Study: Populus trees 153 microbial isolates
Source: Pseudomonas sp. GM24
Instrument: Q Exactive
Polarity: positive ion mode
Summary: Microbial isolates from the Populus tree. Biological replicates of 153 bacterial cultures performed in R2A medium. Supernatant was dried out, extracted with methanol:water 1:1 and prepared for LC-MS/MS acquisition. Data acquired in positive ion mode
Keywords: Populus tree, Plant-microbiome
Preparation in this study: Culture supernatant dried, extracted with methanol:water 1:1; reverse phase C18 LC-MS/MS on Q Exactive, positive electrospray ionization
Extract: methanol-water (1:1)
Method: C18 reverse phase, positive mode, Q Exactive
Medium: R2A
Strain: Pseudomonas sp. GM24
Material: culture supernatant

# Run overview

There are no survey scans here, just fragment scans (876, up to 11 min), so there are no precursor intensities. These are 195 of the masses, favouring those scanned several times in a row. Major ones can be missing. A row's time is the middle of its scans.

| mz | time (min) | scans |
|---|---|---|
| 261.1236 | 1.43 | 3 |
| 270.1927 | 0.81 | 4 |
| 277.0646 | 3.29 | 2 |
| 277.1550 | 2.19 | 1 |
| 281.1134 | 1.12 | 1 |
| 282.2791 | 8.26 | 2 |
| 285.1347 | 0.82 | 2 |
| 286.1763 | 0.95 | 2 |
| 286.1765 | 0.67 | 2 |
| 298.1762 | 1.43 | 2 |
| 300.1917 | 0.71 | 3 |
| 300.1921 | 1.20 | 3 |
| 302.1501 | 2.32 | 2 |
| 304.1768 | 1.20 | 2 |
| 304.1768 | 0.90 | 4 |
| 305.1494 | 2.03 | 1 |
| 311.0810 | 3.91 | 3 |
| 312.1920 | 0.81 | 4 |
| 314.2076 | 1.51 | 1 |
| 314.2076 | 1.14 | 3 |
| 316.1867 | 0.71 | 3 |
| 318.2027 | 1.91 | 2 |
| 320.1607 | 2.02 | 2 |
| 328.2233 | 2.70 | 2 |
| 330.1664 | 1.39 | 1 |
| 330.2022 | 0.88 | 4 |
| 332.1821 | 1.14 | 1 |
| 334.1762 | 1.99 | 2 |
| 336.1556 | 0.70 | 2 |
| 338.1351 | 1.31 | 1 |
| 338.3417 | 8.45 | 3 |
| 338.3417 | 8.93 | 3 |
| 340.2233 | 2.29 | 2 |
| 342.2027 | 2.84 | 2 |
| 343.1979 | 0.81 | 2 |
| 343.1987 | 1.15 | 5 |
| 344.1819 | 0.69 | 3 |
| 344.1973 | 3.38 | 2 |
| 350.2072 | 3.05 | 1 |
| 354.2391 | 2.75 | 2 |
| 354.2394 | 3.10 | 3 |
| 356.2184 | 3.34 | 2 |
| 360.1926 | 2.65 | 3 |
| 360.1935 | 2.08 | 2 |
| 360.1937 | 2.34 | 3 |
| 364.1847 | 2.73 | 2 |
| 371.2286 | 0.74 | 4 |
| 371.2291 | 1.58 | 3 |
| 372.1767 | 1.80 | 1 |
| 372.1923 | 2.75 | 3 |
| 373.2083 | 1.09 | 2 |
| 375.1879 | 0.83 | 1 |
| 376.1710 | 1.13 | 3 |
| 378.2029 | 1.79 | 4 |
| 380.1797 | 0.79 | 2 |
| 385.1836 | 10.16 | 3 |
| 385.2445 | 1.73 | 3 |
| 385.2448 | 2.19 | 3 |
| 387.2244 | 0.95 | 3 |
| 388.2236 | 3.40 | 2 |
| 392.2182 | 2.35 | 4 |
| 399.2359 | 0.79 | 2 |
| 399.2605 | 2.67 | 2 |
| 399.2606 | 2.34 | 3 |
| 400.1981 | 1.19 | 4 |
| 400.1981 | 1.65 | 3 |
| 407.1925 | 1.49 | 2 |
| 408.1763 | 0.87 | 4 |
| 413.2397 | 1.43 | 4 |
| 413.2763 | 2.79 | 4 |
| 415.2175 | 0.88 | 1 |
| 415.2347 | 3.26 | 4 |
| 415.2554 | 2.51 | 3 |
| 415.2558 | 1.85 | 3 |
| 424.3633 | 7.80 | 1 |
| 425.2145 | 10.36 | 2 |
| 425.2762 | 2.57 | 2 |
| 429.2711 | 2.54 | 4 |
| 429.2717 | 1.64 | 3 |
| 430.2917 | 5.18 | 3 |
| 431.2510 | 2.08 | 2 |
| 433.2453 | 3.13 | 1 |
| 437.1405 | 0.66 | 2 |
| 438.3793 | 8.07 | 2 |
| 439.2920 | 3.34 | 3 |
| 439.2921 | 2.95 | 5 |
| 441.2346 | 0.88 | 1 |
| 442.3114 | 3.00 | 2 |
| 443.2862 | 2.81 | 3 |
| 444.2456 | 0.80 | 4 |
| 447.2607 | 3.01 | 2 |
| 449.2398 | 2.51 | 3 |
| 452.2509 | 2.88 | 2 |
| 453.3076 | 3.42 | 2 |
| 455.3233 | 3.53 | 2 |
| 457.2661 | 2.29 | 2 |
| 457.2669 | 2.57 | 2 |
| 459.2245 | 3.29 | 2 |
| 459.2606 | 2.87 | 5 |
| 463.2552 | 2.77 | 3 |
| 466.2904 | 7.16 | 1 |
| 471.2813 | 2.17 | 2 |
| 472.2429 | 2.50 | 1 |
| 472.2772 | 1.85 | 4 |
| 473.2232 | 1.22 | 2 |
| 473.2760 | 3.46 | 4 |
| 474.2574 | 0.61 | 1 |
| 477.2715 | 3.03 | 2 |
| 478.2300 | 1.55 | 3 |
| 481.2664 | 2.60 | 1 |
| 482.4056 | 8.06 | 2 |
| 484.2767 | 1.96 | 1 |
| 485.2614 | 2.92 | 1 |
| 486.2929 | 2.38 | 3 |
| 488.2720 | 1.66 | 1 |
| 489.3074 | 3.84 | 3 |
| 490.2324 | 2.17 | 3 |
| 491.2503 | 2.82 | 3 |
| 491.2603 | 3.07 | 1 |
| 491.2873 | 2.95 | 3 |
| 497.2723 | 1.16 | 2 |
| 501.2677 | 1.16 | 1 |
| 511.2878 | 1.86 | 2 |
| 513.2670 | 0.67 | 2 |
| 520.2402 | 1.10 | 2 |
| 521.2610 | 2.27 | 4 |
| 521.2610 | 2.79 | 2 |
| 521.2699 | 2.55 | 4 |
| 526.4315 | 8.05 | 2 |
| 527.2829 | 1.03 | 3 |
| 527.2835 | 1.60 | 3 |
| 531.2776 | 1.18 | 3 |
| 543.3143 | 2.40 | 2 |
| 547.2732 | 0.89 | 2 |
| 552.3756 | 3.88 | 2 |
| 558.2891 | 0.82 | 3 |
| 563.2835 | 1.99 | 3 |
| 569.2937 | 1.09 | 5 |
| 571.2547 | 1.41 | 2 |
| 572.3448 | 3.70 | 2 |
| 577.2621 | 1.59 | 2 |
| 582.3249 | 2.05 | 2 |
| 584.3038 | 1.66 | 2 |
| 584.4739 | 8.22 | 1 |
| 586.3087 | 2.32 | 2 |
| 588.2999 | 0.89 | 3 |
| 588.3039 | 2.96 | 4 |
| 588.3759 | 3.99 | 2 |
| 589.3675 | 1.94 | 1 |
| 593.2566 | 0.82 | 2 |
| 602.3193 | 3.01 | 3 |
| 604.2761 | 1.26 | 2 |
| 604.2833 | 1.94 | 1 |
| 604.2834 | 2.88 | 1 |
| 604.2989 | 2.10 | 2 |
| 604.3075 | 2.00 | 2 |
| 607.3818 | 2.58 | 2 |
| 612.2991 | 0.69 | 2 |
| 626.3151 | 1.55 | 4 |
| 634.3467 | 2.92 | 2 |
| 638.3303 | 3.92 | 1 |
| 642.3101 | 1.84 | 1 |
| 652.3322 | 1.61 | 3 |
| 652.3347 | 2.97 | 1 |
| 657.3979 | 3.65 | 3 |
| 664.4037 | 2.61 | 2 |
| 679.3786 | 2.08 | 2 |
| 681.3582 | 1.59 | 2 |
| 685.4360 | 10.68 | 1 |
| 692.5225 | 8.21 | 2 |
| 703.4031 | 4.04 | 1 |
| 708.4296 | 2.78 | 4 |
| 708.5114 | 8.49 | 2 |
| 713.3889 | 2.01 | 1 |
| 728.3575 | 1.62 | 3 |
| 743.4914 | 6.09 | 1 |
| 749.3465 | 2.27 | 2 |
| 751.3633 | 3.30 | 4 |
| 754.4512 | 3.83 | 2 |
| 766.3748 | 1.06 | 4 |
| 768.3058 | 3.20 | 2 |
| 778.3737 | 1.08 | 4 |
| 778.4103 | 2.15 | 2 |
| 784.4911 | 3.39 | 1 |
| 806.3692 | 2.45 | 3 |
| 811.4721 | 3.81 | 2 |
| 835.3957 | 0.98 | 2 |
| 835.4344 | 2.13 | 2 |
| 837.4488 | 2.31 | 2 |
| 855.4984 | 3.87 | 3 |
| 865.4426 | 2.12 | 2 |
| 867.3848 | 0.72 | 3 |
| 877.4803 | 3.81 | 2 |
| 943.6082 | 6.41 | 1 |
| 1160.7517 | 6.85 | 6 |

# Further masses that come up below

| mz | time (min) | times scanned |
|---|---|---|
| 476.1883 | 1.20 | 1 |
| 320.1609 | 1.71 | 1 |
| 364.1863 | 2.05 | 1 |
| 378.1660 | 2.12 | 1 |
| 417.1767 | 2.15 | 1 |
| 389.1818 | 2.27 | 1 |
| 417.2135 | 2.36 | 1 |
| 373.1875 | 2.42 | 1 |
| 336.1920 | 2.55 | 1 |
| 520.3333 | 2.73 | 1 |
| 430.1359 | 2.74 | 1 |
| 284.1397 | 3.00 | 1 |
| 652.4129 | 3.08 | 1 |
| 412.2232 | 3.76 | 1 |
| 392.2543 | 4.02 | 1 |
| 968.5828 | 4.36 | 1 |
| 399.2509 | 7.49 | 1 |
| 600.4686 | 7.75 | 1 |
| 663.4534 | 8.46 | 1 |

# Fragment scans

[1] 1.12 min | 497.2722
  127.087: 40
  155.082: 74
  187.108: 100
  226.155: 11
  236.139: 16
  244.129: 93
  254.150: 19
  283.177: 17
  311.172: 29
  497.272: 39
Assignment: [M+H]+ of C22H36N6O7; probably CC(NC(=O)C1CCCN1C(=O)CNC(=O)C(NC(=O)C1CCCN1C(=O)CN)C(C)C)C(=O)O or a near isomer. (p = 0.75). Class: Polypeptides.
Peak formulas, by exact mass: 497.272 precursor; 311.172 C14H23N4O4+; 283.177 C13H23N4O3+; 254.150 C12H20N3O3+; 244.129 C10H18N3O4+; 236.139 C12H18N3O2+; 226.155 C11H20N3O2+; 187.108 C8H15N2O3+; 155.082 C7H11N2O2+; 127.087 C6H11N2O+

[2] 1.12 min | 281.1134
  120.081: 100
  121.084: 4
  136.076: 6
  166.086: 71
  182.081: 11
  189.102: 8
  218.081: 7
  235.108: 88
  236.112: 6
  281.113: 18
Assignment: [M+H]+ of C13H16N2O5. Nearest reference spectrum Asp-Phe, NC(CC(=O)O)C(O)=NC(Cc1ccccc1)C(=O)O; the fit is partial, so an isomer is as likely.
Peak formulas, by exact mass: 281.113 precursor; 235.108 C12H15N2O3+ loss of CH2O2; 166.086 C9H12NO2+; 120.081 C8H10N+

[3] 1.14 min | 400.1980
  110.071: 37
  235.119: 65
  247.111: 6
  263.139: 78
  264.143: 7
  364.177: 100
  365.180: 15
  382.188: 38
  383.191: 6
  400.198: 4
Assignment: Tentatively NC(Cc1cnc[nH]1)C(=O)N1CCCC1C(=O)NC(Cc1ccccc1)C(=O)O or a related isomer (C20H25N5O4, [M+H]+). (p = 0.63). Class: Polypeptides.
Peak formulas, by exact mass: 400.198 precursor; 382.188 C20H24N5O3+ loss of H2O; 364.177 C20H22N5O2+ loss of 2 H2O; 263.139 C14H19N2O3+; 235.119 C11H15N4O2+; 110.071 C5H8N3+

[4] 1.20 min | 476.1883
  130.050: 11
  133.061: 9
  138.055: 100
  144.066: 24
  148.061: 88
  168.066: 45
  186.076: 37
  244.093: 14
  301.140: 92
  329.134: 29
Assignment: Level 3: C19H29N3O11 | [M+H]+ | (anNAM)-Ae or isomer | CC(=O)NC1C2OCC(O2)C(O)C1OC(C)C(=O)NC(C)C(=O)NC(CCC(=O)O)C(=O)O. Compound class: Organic acids and derivatives / Carboxylic acids and derivatives.
Peak formulas, by exact mass: 329.134 C14H21N2O7+; 301.140 C13H21N2O6+; 186.076 C8H12NO4+; 168.066 C8H10NO3+; 148.061 C5H10NO4+; 144.066 C6H10NO3+; 138.055 C7H8NO2+; 130.050 C5H8NO3+

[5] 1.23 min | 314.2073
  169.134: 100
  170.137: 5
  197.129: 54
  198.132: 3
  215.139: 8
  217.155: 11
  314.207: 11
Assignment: [M+H]+ of C15H27N3O4; probably Pro-Val-Val, CC(C)C(NC(=O)C(NC(=O)C1CCCN1)C(C)C)C(=O)O or a near isomer. (p = 0.79). Class: Polypeptides.
Peak formulas, by exact mass: 314.207 precursor; 217.155 C10H21N2O3+ loss of C5H7NO; 215.139 C10H19N2O3+ loss of C5H9NO; 197.129 C10H17N2O2+; 169.134 C9H17N2O+

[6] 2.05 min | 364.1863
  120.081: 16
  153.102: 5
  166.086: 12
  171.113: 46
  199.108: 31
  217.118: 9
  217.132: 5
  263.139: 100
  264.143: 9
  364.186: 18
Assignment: [M+H]+ of C18H25N3O5; probably Thr-Pro-Phe, CC(O)C(N)C(=O)N1CCCC1C(=O)NC(Cc1ccccc1)C(=O)O or a near isomer. (p = 0.75).
Peak formulas, by exact mass: 364.186 precursor; 263.139 C14H19N2O3+; 217.118 C9H17N2O4+; 199.108 C9H15N2O3+; 171.113 C8H15N2O2+; 166.086 C9H12NO2+; 153.102 C8H13N2O+; 120.081 C8H10N+

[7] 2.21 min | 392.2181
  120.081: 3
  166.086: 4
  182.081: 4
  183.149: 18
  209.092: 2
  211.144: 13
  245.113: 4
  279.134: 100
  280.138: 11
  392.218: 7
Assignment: Tentatively Ile-Pro-Tyr, CCC(C)C(N)C(=O)N1CCCC1C(=O)NC(Cc1ccc(O)cc1)C(=O)O or a related isomer (C20H29N3O5, [M+H]+). (p = 0.52). Class: Carboxylic acids and derivatives.
Peak formulas, by exact mass: 392.218 precursor; 279.134 C14H19N2O4+; 211.144 C11H19N2O2+; 183.149 C10H19N2O+
Structure candidates for C20H29N3O5 [M+H]+, most likely first: Ile-Pro-Tyr, CCC(C)C(N)C(=O)N1CCCC1C(=O)NC(Cc1ccc(O)cc1)C(=O)O (0.16); Leu-Pro-Tyr, CC(C)CC(N)C(=O)N1CCCC1C(=O)NC(Cc1ccc(O)cc1)C(=O)O (0.11); not listed (0.73)

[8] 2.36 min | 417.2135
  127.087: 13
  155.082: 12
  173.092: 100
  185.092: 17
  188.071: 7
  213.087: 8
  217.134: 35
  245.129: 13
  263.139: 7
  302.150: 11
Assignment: Tentatively O=C(O)CNC(=O)C1CCCN1C(=O)C(Cc1ccccc1)NC(=O)C1CCCN1 or a related isomer (C21H28N4O5, [M+H]+). (p = 0.51).
Peak formulas, by exact mass: 302.150 C16H20N3O3+; 263.139 C14H19N2O3+; 245.129 C14H17N2O2+; 217.134 C13H17N2O+; 213.087 C9H13N2O4+; 188.071 C11H10NO2+; 185.092 C8H13N2O3+; 173.092 C7H13N2O3+; 155.082 C7H11N2O2+; 127.087 C6H11N2O+

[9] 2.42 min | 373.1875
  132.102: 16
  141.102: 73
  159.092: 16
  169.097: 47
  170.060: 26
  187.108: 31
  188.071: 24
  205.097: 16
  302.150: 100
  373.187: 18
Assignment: Tentatively CC(N)C(=O)N1CCCC1C(=O)NC(Cc1c[nH]c2ccccc12)C(=O)O or a related isomer (C19H24N4O4, [M+H]+). (p = 0.52).
Peak formulas, by exact mass: 373.187 precursor; 302.150 C16H20N3O3+ loss of C3H5NO; 205.097 C11H13N2O2+; 188.071 C11H10NO2+; 187.108 C8H15N2O3+; 170.060 C11H8NO+; 169.097 C8H13N2O2+; 159.092 C10H11N2+; 141.102 C7H13N2O+; 132.102 C6H14NO2+
Structure candidates for C19H24N4O4 [M+H]+, most likely first: CC(N)C(=O)N1CCCC1C(=O)NC(Cc1c[nH]c2ccccc12)C(=O)O (0.37); not listed (0.63)

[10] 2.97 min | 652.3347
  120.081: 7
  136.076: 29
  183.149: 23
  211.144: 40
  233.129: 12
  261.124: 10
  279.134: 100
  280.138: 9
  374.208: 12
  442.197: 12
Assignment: Tentatively CC(C)CC(N)C(=O)N1CCCC1C(=O)NC(Cc1ccc(O)cc1)C(=O)N1CCCC1C(=O)NC(Cc1ccc(O)cc1)C(=O)O or a related isomer (C34H45N5O8, [M+H]+). (p = 0.51).
Peak formulas, by exact mass: 442.197 C23H28N3O6+; 374.208 C20H28N3O4+; 279.134 C14H19N2O4+; 261.124 C14H17N2O3+; 233.129 C13H17N2O2+; 211.144 C11H19N2O2+; 183.149 C10H19N2O+; 136.076 C8H10NO+; 120.081 C8H10N+
Structure candidates for C34H45N5O8 [M+H]+, most likely first: CC(C)CC(N)C(=O)N1CCCC1C(=O)NC(Cc1ccc(O)cc1)C(=O)N1CCCC1C(=O)NC(Cc1ccc(O)cc1)C(=O)O (0.24); CCC(C)C(N)C(=O)N1CCCC1C(=O)NC(Cc1ccc(O)cc1)C(=O)N1CCCC1C(=O)NC(Cc1ccc(O)cc1)C(=O)O (in silico) (0.04); not listed (0.72)

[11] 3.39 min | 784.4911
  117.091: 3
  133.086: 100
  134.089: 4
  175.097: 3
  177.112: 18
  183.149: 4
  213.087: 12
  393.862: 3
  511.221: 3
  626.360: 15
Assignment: [M+NH4]+ of C34H70O18; probably HO-PEG17-OH, OCCOCCOCCOCCOCCOCCOCCOCCOCCOCCOCCOCCOCCOCCOCCOCCOCCO or a near isomer. A better scan would help confirm this. (p = 0.78).
Peak formulas, by exact mass: 177.112 C8H17O4+; 133.086 C6H13O3+
Structure candidates for C34H70O18 [M+NH4]+, most likely first: HO-PEG17-OH, OCCOCCOCCOCCOCCOCCOCCOCCOCCOCCOCCOCCOCCOCCOCCOCCOCCO (0.26); not listed (0.74)

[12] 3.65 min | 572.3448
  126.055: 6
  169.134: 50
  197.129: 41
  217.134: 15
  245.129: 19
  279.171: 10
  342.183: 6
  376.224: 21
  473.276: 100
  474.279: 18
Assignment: Tentatively CC(C)CC(NC(=O)C(Cc1ccccc1)NC(=O)C1CCCN1C(=O)C1CCCN1C(=O)C(N)C(C)C)C(=O)O or a related isomer (C30H45N5O6, [M+H]+). (p = 0.58). Class: Polypeptides.
Peak formulas, by exact mass: 473.276 C25H37N4O5+ loss of C5H9NO; 376.224 C20H30N3O4+; 342.183 C19H24N3O3+; 279.171 C15H23N2O3+; 245.129 C14H17N2O2+; 217.134 C13H17N2O+; 197.129 C10H17N2O2+; 169.134 C9H17N2O+; 126.055 C6H8NO2+

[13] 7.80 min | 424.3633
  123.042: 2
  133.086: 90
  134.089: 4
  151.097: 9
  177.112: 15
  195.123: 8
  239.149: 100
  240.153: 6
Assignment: [M+NH4]+ of C22H46O6; probably Laureth-5, CCCCCCCCCCCCOCCOCCOCCOCCOCCO or a near isomer. (p = 0.79). Class: Organooxygen compounds.
Peak formulas, by exact mass: 239.149 C10H23O6+; 195.123 C8H19O5+; 151.097 C6H15O4+
Structure candidates for C22H46O6 [M+NH4]+, most likely first: Laureth-5, CCCCCCCCCCCCOCCOCCOCCOCCOCCO (0.44); CCCCCCCCCCC(C)OCCOCCOCCOCCOCCO (0.17); CCCCCCCCCC(CC)OCCOCCOCCOCCOCCO (0.04); CCCCCCCC(CCCC)OCCOCCOCCOCCOCCO (0.03); not listed (0.32)

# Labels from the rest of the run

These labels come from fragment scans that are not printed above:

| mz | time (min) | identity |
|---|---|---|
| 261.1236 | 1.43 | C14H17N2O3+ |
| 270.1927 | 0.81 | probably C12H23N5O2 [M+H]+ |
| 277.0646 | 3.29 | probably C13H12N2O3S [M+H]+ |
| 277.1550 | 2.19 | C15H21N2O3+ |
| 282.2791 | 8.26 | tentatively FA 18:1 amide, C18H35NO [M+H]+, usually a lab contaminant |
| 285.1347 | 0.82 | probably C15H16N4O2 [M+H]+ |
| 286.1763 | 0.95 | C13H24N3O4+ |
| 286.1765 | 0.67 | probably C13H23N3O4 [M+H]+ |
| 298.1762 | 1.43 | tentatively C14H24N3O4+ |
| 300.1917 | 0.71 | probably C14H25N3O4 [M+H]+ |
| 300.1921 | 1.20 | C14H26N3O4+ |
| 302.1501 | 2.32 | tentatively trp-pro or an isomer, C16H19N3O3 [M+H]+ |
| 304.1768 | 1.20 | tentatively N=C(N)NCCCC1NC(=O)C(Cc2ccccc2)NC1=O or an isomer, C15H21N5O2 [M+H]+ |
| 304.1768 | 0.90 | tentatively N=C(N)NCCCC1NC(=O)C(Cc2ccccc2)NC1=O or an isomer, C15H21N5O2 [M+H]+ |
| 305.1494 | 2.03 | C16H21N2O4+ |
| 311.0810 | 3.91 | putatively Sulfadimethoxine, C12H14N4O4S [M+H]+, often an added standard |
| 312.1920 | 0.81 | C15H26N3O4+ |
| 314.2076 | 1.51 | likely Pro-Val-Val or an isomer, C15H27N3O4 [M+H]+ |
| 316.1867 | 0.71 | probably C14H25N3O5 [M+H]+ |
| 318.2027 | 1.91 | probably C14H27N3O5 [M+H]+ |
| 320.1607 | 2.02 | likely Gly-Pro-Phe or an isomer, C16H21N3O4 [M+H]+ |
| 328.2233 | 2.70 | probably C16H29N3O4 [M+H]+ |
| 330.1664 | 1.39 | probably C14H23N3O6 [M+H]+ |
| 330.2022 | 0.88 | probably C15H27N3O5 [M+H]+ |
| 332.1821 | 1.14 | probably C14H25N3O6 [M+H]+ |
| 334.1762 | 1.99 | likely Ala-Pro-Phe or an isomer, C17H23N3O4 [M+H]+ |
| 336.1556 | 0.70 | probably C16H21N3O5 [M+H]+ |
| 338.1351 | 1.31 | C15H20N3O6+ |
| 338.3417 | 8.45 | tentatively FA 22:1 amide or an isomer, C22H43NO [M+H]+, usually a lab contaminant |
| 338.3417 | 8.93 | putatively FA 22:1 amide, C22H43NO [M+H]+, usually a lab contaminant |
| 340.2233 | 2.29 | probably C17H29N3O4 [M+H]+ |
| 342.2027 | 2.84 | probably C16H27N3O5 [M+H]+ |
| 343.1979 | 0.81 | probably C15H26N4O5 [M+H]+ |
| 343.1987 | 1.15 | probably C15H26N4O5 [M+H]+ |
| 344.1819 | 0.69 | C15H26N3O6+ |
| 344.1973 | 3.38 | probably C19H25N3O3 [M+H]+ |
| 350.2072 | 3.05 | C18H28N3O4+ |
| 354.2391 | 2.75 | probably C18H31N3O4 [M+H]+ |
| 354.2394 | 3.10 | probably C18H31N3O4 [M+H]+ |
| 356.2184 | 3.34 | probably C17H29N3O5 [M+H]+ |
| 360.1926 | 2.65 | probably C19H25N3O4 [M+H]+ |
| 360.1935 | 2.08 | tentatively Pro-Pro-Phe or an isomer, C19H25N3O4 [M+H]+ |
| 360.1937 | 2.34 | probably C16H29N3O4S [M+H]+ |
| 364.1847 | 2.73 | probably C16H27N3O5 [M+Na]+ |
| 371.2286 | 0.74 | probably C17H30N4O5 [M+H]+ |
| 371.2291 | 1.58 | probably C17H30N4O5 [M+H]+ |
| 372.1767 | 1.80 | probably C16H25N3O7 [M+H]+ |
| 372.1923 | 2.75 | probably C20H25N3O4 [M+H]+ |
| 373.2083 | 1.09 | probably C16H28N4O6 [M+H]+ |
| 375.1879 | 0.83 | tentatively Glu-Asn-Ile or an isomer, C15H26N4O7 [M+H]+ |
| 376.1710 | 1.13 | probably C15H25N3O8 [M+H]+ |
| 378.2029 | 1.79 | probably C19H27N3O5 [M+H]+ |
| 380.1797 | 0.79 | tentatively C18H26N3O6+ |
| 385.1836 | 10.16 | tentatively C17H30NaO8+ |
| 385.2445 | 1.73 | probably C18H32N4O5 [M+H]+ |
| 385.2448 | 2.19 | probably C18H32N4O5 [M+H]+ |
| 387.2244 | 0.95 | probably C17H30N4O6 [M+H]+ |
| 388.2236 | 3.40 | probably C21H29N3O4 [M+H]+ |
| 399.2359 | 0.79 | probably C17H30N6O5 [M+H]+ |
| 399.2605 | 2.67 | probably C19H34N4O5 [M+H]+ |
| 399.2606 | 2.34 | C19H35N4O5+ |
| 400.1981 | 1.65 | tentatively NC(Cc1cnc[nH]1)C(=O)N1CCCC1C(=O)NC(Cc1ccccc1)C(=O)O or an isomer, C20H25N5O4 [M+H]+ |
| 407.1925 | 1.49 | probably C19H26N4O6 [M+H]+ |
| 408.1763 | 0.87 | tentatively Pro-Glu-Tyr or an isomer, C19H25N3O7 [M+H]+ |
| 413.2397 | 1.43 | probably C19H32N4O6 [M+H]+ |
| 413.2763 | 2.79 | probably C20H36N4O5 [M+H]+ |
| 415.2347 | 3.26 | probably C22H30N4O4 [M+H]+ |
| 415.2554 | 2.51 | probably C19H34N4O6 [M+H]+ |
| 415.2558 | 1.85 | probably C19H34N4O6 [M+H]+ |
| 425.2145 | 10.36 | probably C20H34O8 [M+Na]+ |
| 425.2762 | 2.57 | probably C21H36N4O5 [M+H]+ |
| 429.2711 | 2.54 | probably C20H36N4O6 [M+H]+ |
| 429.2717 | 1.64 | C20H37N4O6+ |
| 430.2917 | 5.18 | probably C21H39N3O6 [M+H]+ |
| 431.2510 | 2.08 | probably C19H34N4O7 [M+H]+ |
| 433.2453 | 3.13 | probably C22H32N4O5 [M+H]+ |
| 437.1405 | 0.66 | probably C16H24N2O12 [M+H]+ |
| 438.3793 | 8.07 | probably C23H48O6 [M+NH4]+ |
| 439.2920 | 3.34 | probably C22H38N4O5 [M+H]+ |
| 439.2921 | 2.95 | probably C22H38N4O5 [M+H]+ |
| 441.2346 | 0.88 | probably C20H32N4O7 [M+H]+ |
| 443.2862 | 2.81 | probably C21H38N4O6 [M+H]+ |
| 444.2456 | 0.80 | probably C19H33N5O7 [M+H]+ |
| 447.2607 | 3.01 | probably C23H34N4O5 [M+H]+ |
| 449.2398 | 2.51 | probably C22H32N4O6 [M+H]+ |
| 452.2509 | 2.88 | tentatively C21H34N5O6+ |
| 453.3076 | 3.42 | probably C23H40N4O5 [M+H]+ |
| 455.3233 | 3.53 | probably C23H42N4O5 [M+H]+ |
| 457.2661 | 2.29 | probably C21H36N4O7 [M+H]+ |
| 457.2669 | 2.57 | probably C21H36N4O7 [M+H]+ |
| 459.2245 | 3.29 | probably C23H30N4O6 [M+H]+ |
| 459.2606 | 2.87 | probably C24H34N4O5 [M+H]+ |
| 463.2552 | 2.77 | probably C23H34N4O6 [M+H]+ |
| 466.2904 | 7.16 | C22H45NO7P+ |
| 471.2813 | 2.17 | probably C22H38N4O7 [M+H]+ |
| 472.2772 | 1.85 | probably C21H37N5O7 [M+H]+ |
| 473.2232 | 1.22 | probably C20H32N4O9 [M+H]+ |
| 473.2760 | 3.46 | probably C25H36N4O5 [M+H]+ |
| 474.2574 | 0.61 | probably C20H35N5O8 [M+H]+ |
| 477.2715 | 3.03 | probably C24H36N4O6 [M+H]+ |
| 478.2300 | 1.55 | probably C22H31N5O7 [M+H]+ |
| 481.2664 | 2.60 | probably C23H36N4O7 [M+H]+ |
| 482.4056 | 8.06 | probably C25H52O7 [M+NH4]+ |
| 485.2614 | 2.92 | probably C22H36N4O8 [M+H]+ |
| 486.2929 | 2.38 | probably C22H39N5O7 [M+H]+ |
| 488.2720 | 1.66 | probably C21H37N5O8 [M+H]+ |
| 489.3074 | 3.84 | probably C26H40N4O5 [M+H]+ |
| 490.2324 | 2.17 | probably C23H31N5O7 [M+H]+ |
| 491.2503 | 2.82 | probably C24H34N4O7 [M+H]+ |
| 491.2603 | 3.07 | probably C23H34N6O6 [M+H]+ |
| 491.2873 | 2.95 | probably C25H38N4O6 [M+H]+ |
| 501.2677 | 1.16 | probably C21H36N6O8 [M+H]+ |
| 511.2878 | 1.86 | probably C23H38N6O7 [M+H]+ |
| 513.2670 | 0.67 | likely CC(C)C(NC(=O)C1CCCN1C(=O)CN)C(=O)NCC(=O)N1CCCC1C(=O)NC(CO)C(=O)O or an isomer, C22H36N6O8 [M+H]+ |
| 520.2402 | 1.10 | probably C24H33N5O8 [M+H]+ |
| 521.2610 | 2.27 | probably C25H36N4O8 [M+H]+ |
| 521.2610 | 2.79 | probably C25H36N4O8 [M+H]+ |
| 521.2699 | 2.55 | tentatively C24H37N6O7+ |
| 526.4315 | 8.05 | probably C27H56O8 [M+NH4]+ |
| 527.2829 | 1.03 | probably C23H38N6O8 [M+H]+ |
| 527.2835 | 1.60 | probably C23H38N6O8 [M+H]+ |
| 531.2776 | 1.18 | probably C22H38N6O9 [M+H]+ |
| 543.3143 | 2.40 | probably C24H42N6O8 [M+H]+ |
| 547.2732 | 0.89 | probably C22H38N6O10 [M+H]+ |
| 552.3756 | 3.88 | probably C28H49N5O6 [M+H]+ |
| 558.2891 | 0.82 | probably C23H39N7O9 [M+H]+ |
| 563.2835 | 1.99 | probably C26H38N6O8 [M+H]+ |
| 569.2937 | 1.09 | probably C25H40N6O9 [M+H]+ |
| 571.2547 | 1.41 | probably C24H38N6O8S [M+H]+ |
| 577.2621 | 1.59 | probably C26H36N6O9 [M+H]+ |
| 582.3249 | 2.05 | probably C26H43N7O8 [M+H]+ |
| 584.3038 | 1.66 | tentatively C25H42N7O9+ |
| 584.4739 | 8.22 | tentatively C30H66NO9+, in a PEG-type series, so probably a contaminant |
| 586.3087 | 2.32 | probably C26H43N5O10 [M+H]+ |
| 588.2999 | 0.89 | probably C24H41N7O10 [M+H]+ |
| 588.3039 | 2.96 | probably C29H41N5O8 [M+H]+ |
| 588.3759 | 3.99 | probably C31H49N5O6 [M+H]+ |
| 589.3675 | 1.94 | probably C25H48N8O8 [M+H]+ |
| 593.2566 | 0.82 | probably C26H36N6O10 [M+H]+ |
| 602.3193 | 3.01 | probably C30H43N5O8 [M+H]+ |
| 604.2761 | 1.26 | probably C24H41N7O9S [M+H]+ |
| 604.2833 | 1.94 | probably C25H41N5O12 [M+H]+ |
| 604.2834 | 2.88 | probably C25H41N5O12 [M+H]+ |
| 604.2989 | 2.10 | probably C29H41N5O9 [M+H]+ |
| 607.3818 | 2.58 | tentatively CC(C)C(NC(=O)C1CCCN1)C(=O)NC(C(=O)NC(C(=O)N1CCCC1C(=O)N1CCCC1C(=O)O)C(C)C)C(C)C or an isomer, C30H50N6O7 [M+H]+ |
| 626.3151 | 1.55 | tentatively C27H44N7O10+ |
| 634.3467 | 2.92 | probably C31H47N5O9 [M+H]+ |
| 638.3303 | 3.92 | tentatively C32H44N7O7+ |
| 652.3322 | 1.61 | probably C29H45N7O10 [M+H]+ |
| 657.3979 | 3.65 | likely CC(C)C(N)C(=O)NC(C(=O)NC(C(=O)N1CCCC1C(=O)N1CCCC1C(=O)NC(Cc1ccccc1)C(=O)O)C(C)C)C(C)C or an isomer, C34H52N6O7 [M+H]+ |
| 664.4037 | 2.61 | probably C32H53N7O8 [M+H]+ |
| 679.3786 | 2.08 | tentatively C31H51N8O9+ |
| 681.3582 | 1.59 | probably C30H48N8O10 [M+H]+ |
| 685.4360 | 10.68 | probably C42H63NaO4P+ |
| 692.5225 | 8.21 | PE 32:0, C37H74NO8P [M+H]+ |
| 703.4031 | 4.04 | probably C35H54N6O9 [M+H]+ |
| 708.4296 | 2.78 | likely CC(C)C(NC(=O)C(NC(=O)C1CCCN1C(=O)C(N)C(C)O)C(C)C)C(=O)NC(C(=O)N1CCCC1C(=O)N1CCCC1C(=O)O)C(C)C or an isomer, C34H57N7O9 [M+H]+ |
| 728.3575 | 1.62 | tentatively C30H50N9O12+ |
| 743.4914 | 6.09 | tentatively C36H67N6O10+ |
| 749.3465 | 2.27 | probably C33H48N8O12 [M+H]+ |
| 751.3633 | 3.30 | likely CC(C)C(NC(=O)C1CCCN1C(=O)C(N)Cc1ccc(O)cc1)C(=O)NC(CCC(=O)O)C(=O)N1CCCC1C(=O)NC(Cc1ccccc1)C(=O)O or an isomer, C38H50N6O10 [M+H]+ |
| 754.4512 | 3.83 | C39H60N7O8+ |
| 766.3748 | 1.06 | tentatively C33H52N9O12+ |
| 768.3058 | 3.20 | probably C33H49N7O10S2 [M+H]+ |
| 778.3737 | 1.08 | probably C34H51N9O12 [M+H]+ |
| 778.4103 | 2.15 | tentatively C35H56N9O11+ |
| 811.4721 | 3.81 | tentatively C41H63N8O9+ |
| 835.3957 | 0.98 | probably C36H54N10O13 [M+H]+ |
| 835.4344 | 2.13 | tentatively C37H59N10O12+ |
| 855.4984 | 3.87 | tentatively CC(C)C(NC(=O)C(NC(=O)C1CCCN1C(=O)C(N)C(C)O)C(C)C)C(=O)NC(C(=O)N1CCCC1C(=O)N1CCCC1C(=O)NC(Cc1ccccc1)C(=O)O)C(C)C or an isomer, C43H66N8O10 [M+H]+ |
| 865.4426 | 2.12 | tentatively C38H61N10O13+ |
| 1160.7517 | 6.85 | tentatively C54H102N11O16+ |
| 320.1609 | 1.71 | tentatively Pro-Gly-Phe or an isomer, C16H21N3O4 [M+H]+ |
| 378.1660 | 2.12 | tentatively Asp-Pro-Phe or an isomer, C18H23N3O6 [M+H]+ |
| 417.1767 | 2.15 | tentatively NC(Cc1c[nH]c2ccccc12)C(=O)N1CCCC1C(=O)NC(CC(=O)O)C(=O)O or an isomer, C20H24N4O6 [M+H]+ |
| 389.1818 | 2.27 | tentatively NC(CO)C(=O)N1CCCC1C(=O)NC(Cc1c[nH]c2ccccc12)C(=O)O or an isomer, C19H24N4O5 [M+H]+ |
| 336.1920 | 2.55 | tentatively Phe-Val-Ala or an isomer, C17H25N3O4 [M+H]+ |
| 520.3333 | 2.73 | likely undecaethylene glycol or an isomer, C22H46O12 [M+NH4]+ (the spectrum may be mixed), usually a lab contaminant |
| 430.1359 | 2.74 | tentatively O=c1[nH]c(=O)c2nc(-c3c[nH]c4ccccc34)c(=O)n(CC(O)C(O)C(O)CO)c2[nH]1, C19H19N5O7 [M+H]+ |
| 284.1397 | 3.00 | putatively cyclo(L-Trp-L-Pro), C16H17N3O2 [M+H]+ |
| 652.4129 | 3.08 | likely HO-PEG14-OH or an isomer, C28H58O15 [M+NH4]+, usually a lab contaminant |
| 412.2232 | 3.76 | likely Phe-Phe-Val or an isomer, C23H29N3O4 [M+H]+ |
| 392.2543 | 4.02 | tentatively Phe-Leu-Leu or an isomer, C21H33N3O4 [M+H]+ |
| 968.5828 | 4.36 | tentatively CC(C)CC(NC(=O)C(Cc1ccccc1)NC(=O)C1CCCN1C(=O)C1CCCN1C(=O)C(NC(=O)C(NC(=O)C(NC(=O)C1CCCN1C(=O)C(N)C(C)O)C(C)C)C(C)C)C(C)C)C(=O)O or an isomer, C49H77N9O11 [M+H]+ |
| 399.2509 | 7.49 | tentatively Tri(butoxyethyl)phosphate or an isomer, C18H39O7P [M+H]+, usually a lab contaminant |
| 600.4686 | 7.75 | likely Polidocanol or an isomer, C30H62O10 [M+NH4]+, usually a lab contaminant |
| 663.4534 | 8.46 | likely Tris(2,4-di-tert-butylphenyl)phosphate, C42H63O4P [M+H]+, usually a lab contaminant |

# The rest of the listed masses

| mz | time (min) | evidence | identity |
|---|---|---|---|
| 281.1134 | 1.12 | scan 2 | tentatively Asp-Phe or an isomer, C13H16N2O5 [M+H]+ |
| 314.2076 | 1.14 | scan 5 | likely Pro-Val-Val or an isomer, C15H27N3O4 [M+H]+ |
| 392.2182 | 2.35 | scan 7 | tentatively Ile-Pro-Tyr or an isomer, C20H29N3O5 [M+H]+ |
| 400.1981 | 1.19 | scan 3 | tentatively NC(Cc1cnc[nH]1)C(=O)N1CCCC1C(=O)NC(Cc1ccccc1)C(=O)O or an isomer, C20H25N5O4 [M+H]+ |
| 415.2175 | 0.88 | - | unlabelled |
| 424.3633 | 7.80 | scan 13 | likely Laureth-5 or an isomer, C22H46O6 [M+NH4]+, usually a lab contaminant |
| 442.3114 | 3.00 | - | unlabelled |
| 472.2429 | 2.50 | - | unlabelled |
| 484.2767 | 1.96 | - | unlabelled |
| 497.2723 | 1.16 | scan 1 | likely CC(NC(=O)C1CCCN1C(=O)CNC(=O)C(NC(=O)C1CCCN1C(=O)CN)C(C)C)C(=O)O or an isomer, C22H36N6O7 [M+H]+ |
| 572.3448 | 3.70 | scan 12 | tentatively CC(C)CC(NC(=O)C(Cc1ccccc1)NC(=O)C1CCCN1C(=O)C1CCCN1C(=O)C(N)C(C)C)C(=O)O or an isomer, C30H45N5O6 [M+H]+ |
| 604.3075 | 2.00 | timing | probably [M+Na]+ of the molecule that gives 582.3249 (C26H43N7O8) |
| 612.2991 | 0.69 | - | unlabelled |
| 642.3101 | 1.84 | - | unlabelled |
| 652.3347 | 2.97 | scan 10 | tentatively CC(C)CC(N)C(=O)N1CCCC1C(=O)NC(Cc1ccc(O)cc1)C(=O)N1CCCC1C(=O)NC(Cc1ccc(O)cc1)C(=O)O or an isomer, C34H45N5O8 [M+H]+ |
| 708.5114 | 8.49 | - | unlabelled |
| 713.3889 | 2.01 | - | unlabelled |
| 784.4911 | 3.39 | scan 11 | likely HO-PEG17-OH or an isomer, C34H70O18 [M+NH4]+, usually a lab contaminant |
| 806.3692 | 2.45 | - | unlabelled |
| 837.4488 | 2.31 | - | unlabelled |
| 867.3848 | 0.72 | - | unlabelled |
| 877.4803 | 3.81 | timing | probably [M+Na]+ of the molecule that gives 855.4984 (C43H66N8O10) |
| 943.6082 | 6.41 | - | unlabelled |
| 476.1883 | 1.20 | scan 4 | tentatively (anNAM)-Ae or an isomer, C19H29N3O11 [M+H]+ |
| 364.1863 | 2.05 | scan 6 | likely Thr-Pro-Phe or an isomer, C18H25N3O5 [M+H]+ |
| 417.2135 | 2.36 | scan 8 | tentatively O=C(O)CNC(=O)C1CCCN1C(=O)C(Cc1ccccc1)NC(=O)C1CCCN1 or an isomer, C21H28N4O5 [M+H]+ |
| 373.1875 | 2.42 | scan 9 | tentatively CC(N)C(=O)N1CCCC1C(=O)NC(Cc1c[nH]c2ccccc12)C(=O)O or an isomer, C19H24N4O4 [M+H]+ |

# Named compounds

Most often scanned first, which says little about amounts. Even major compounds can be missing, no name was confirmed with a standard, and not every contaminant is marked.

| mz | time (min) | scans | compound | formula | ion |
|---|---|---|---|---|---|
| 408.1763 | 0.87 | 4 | tentatively Pro-Glu-Tyr or an isomer | C19H25N3O7 | [M+H]+ |
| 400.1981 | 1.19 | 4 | tentatively NC(Cc1cnc[nH]1)C(=O)N1CCCC1C(=O)NC(Cc1ccccc1)C(=O)O or an isomer | C20H25N5O4 | [M+H]+ |
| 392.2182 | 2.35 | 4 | tentatively Ile-Pro-Tyr or an isomer | C20H29N3O5 | [M+H]+ |
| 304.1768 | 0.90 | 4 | tentatively N=C(N)NCCCC1NC(=O)C(Cc2ccccc2)NC1=O or an isomer | C15H21N5O2 | [M+H]+ |
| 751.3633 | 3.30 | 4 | likely CC(C)C(NC(=O)C1CCCN1C(=O)C(N)Cc1ccc(O)cc1)C(=O)NC(CCC(=O)O)C(=O)N1CCCC1C(=O)NC(Cc1ccccc1)C(=O)O or an isomer | C38H50N6O10 | [M+H]+ |
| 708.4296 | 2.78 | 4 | likely CC(C)C(NC(=O)C(NC(=O)C1CCCN1C(=O)C(N)C(C)O)C(C)C)C(=O)NC(C(=O)N1CCCC1C(=O)N1CCCC1C(=O)O)C(C)C or an isomer | C34H57N7O9 | [M+H]+ |
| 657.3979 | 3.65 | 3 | likely CC(C)C(N)C(=O)NC(C(=O)NC(C(=O)N1CCCC1C(=O)N1CCCC1C(=O)NC(Cc1ccccc1)C(=O)O)C(C)C)C(C)C or an isomer | C34H52N6O7 | [M+H]+ |
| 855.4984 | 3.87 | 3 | tentatively CC(C)C(NC(=O)C(NC(=O)C1CCCN1C(=O)C(N)C(C)O)C(C)C)C(=O)NC(C(=O)N1CCCC1C(=O)N1CCCC1C(=O)NC(Cc1ccccc1)C(=O)O)C(C)C or an isomer | C43H66N8O10 | [M+H]+ |
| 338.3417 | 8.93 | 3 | putatively FA 22:1 amide, usually a lab contaminant | C22H43NO | [M+H]+ |
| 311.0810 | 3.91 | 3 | putatively Sulfadimethoxine, often an added standard | C12H14N4O4S | [M+H]+ |
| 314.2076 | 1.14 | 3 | likely Pro-Val-Val or an isomer | C15H27N3O4 | [M+H]+ |
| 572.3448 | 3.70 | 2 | tentatively CC(C)CC(NC(=O)C(Cc1ccccc1)NC(=O)C1CCCN1C(=O)C1CCCN1C(=O)C(N)C(C)C)C(=O)O or an isomer | C30H45N5O6 | [M+H]+ |
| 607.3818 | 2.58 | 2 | tentatively CC(C)C(NC(=O)C1CCCN1)C(=O)NC(C(=O)NC(C(=O)N1CCCC1C(=O)N1CCCC1C(=O)O)C(C)C)C(C)C or an isomer | C30H50N6O7 | [M+H]+ |
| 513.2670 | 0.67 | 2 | likely CC(C)C(NC(=O)C1CCCN1C(=O)CN)C(=O)NCC(=O)N1CCCC1C(=O)NC(CO)C(=O)O or an isomer | C22H36N6O8 | [M+H]+ |
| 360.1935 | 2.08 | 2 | tentatively Pro-Pro-Phe or an isomer | C19H25N3O4 | [M+H]+ |
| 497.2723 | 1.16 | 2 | likely CC(NC(=O)C1CCCN1C(=O)CNC(=O)C(NC(=O)C1CCCN1C(=O)CN)C(C)C)C(=O)O or an isomer | C22H36N6O7 | [M+H]+ |
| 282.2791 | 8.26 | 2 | tentatively FA 18:1 amide, usually a lab contaminant | C18H35NO | [M+H]+ |
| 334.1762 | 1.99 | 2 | likely Ala-Pro-Phe or an isomer | C17H23N3O4 | [M+H]+ |
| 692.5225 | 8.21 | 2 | PE 32:0 | C37H74NO8P | [M+H]+ |
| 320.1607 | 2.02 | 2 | likely Gly-Pro-Phe or an isomer | C16H21N3O4 | [M+H]+ |
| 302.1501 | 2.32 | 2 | tentatively trp-pro or an isomer | C16H19N3O3 | [M+H]+ |
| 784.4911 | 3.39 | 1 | likely HO-PEG17-OH or an isomer, usually a lab contaminant | C34H70O18 | [M+NH4]+ |
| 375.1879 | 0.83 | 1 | tentatively Glu-Asn-Ile or an isomer | C15H26N4O7 | [M+H]+ |
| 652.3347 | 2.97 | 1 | tentatively CC(C)CC(N)C(=O)N1CCCC1C(=O)NC(Cc1ccc(O)cc1)C(=O)N1CCCC1C(=O)NC(Cc1ccc(O)cc1)C(=O)O or an isomer | C34H45N5O8 | [M+H]+ |
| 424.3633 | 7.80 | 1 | likely Laureth-5 or an isomer, usually a lab contaminant | C22H46O6 | [M+NH4]+ |
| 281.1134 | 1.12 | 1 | tentatively Asp-Phe or an isomer | C13H16N2O5 | [M+H]+ |
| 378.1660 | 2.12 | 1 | tentatively Asp-Pro-Phe or an isomer | C18H23N3O6 | [M+H]+ |
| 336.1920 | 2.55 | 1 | tentatively Phe-Val-Ala or an isomer | C17H25N3O4 | [M+H]+ |
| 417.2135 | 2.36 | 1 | tentatively O=C(O)CNC(=O)C1CCCN1C(=O)C(Cc1ccccc1)NC(=O)C1CCCN1 or an isomer | C21H28N4O5 | [M+H]+ |
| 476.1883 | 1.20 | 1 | tentatively (anNAM)-Ae or an isomer | C19H29N3O11 | [M+H]+ |
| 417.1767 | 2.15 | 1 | tentatively NC(Cc1c[nH]c2ccccc12)C(=O)N1CCCC1C(=O)NC(CC(=O)O)C(=O)O or an isomer | C20H24N4O6 | [M+H]+ |
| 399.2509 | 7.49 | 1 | tentatively Tri(butoxyethyl)phosphate or an isomer, usually a lab contaminant | C18H39O7P | [M+H]+ |
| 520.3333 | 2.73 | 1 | likely undecaethylene glycol or an isomer (the spectrum may be mixed), usually a lab contaminant | C22H46O12 | [M+NH4]+ |
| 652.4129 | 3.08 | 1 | likely HO-PEG14-OH or an isomer, usually a lab contaminant | C28H58O15 | [M+NH4]+ |
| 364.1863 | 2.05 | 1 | likely Thr-Pro-Phe or an isomer | C18H25N3O5 | [M+H]+ |
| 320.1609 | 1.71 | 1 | tentatively Pro-Gly-Phe or an isomer | C16H21N3O4 | [M+H]+ |
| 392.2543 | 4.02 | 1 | tentatively Phe-Leu-Leu or an isomer | C21H33N3O4 | [M+H]+ |
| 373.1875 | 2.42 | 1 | tentatively CC(N)C(=O)N1CCCC1C(=O)NC(Cc1c[nH]c2ccccc12)C(=O)O or an isomer | C19H24N4O4 | [M+H]+ |
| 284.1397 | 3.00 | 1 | putatively cyclo(L-Trp-L-Pro) | C16H17N3O2 | [M+H]+ |
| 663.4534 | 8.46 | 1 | likely Tris(2,4-di-tert-butylphenyl)phosphate, usually a lab contaminant | C42H63O4P | [M+H]+ |
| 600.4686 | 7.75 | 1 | likely Polidocanol or an isomer, usually a lab contaminant | C30H62O10 | [M+NH4]+ |
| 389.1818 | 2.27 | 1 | tentatively NC(CO)C(=O)N1CCCC1C(=O)NC(Cc1c[nH]c2ccccc12)C(=O)O or an isomer | C19H24N4O5 | [M+H]+ |
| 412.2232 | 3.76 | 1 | likely Phe-Phe-Val or an isomer | C23H29N3O4 | [M+H]+ |
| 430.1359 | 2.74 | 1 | tentatively O=c1[nH]c(=O)c2nc(-c3c[nH]c4ccccc34)c(=O)n(CC(O)C(O)C(O)CO)c2[nH]1 | C19H19N5O7 | [M+H]+ |
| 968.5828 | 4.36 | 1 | tentatively CC(C)CC(NC(=O)C(Cc1ccccc1)NC(=O)C1CCCN1C(=O)C1CCCN1C(=O)C(NC(=O)C(NC(=O)C(NC(=O)C1CCCN1C(=O)C(N)C(C)O)C(C)C)C(C)C)C(C)C)C(=O)O or an isomer | C49H77N9O11 | [M+H]+ |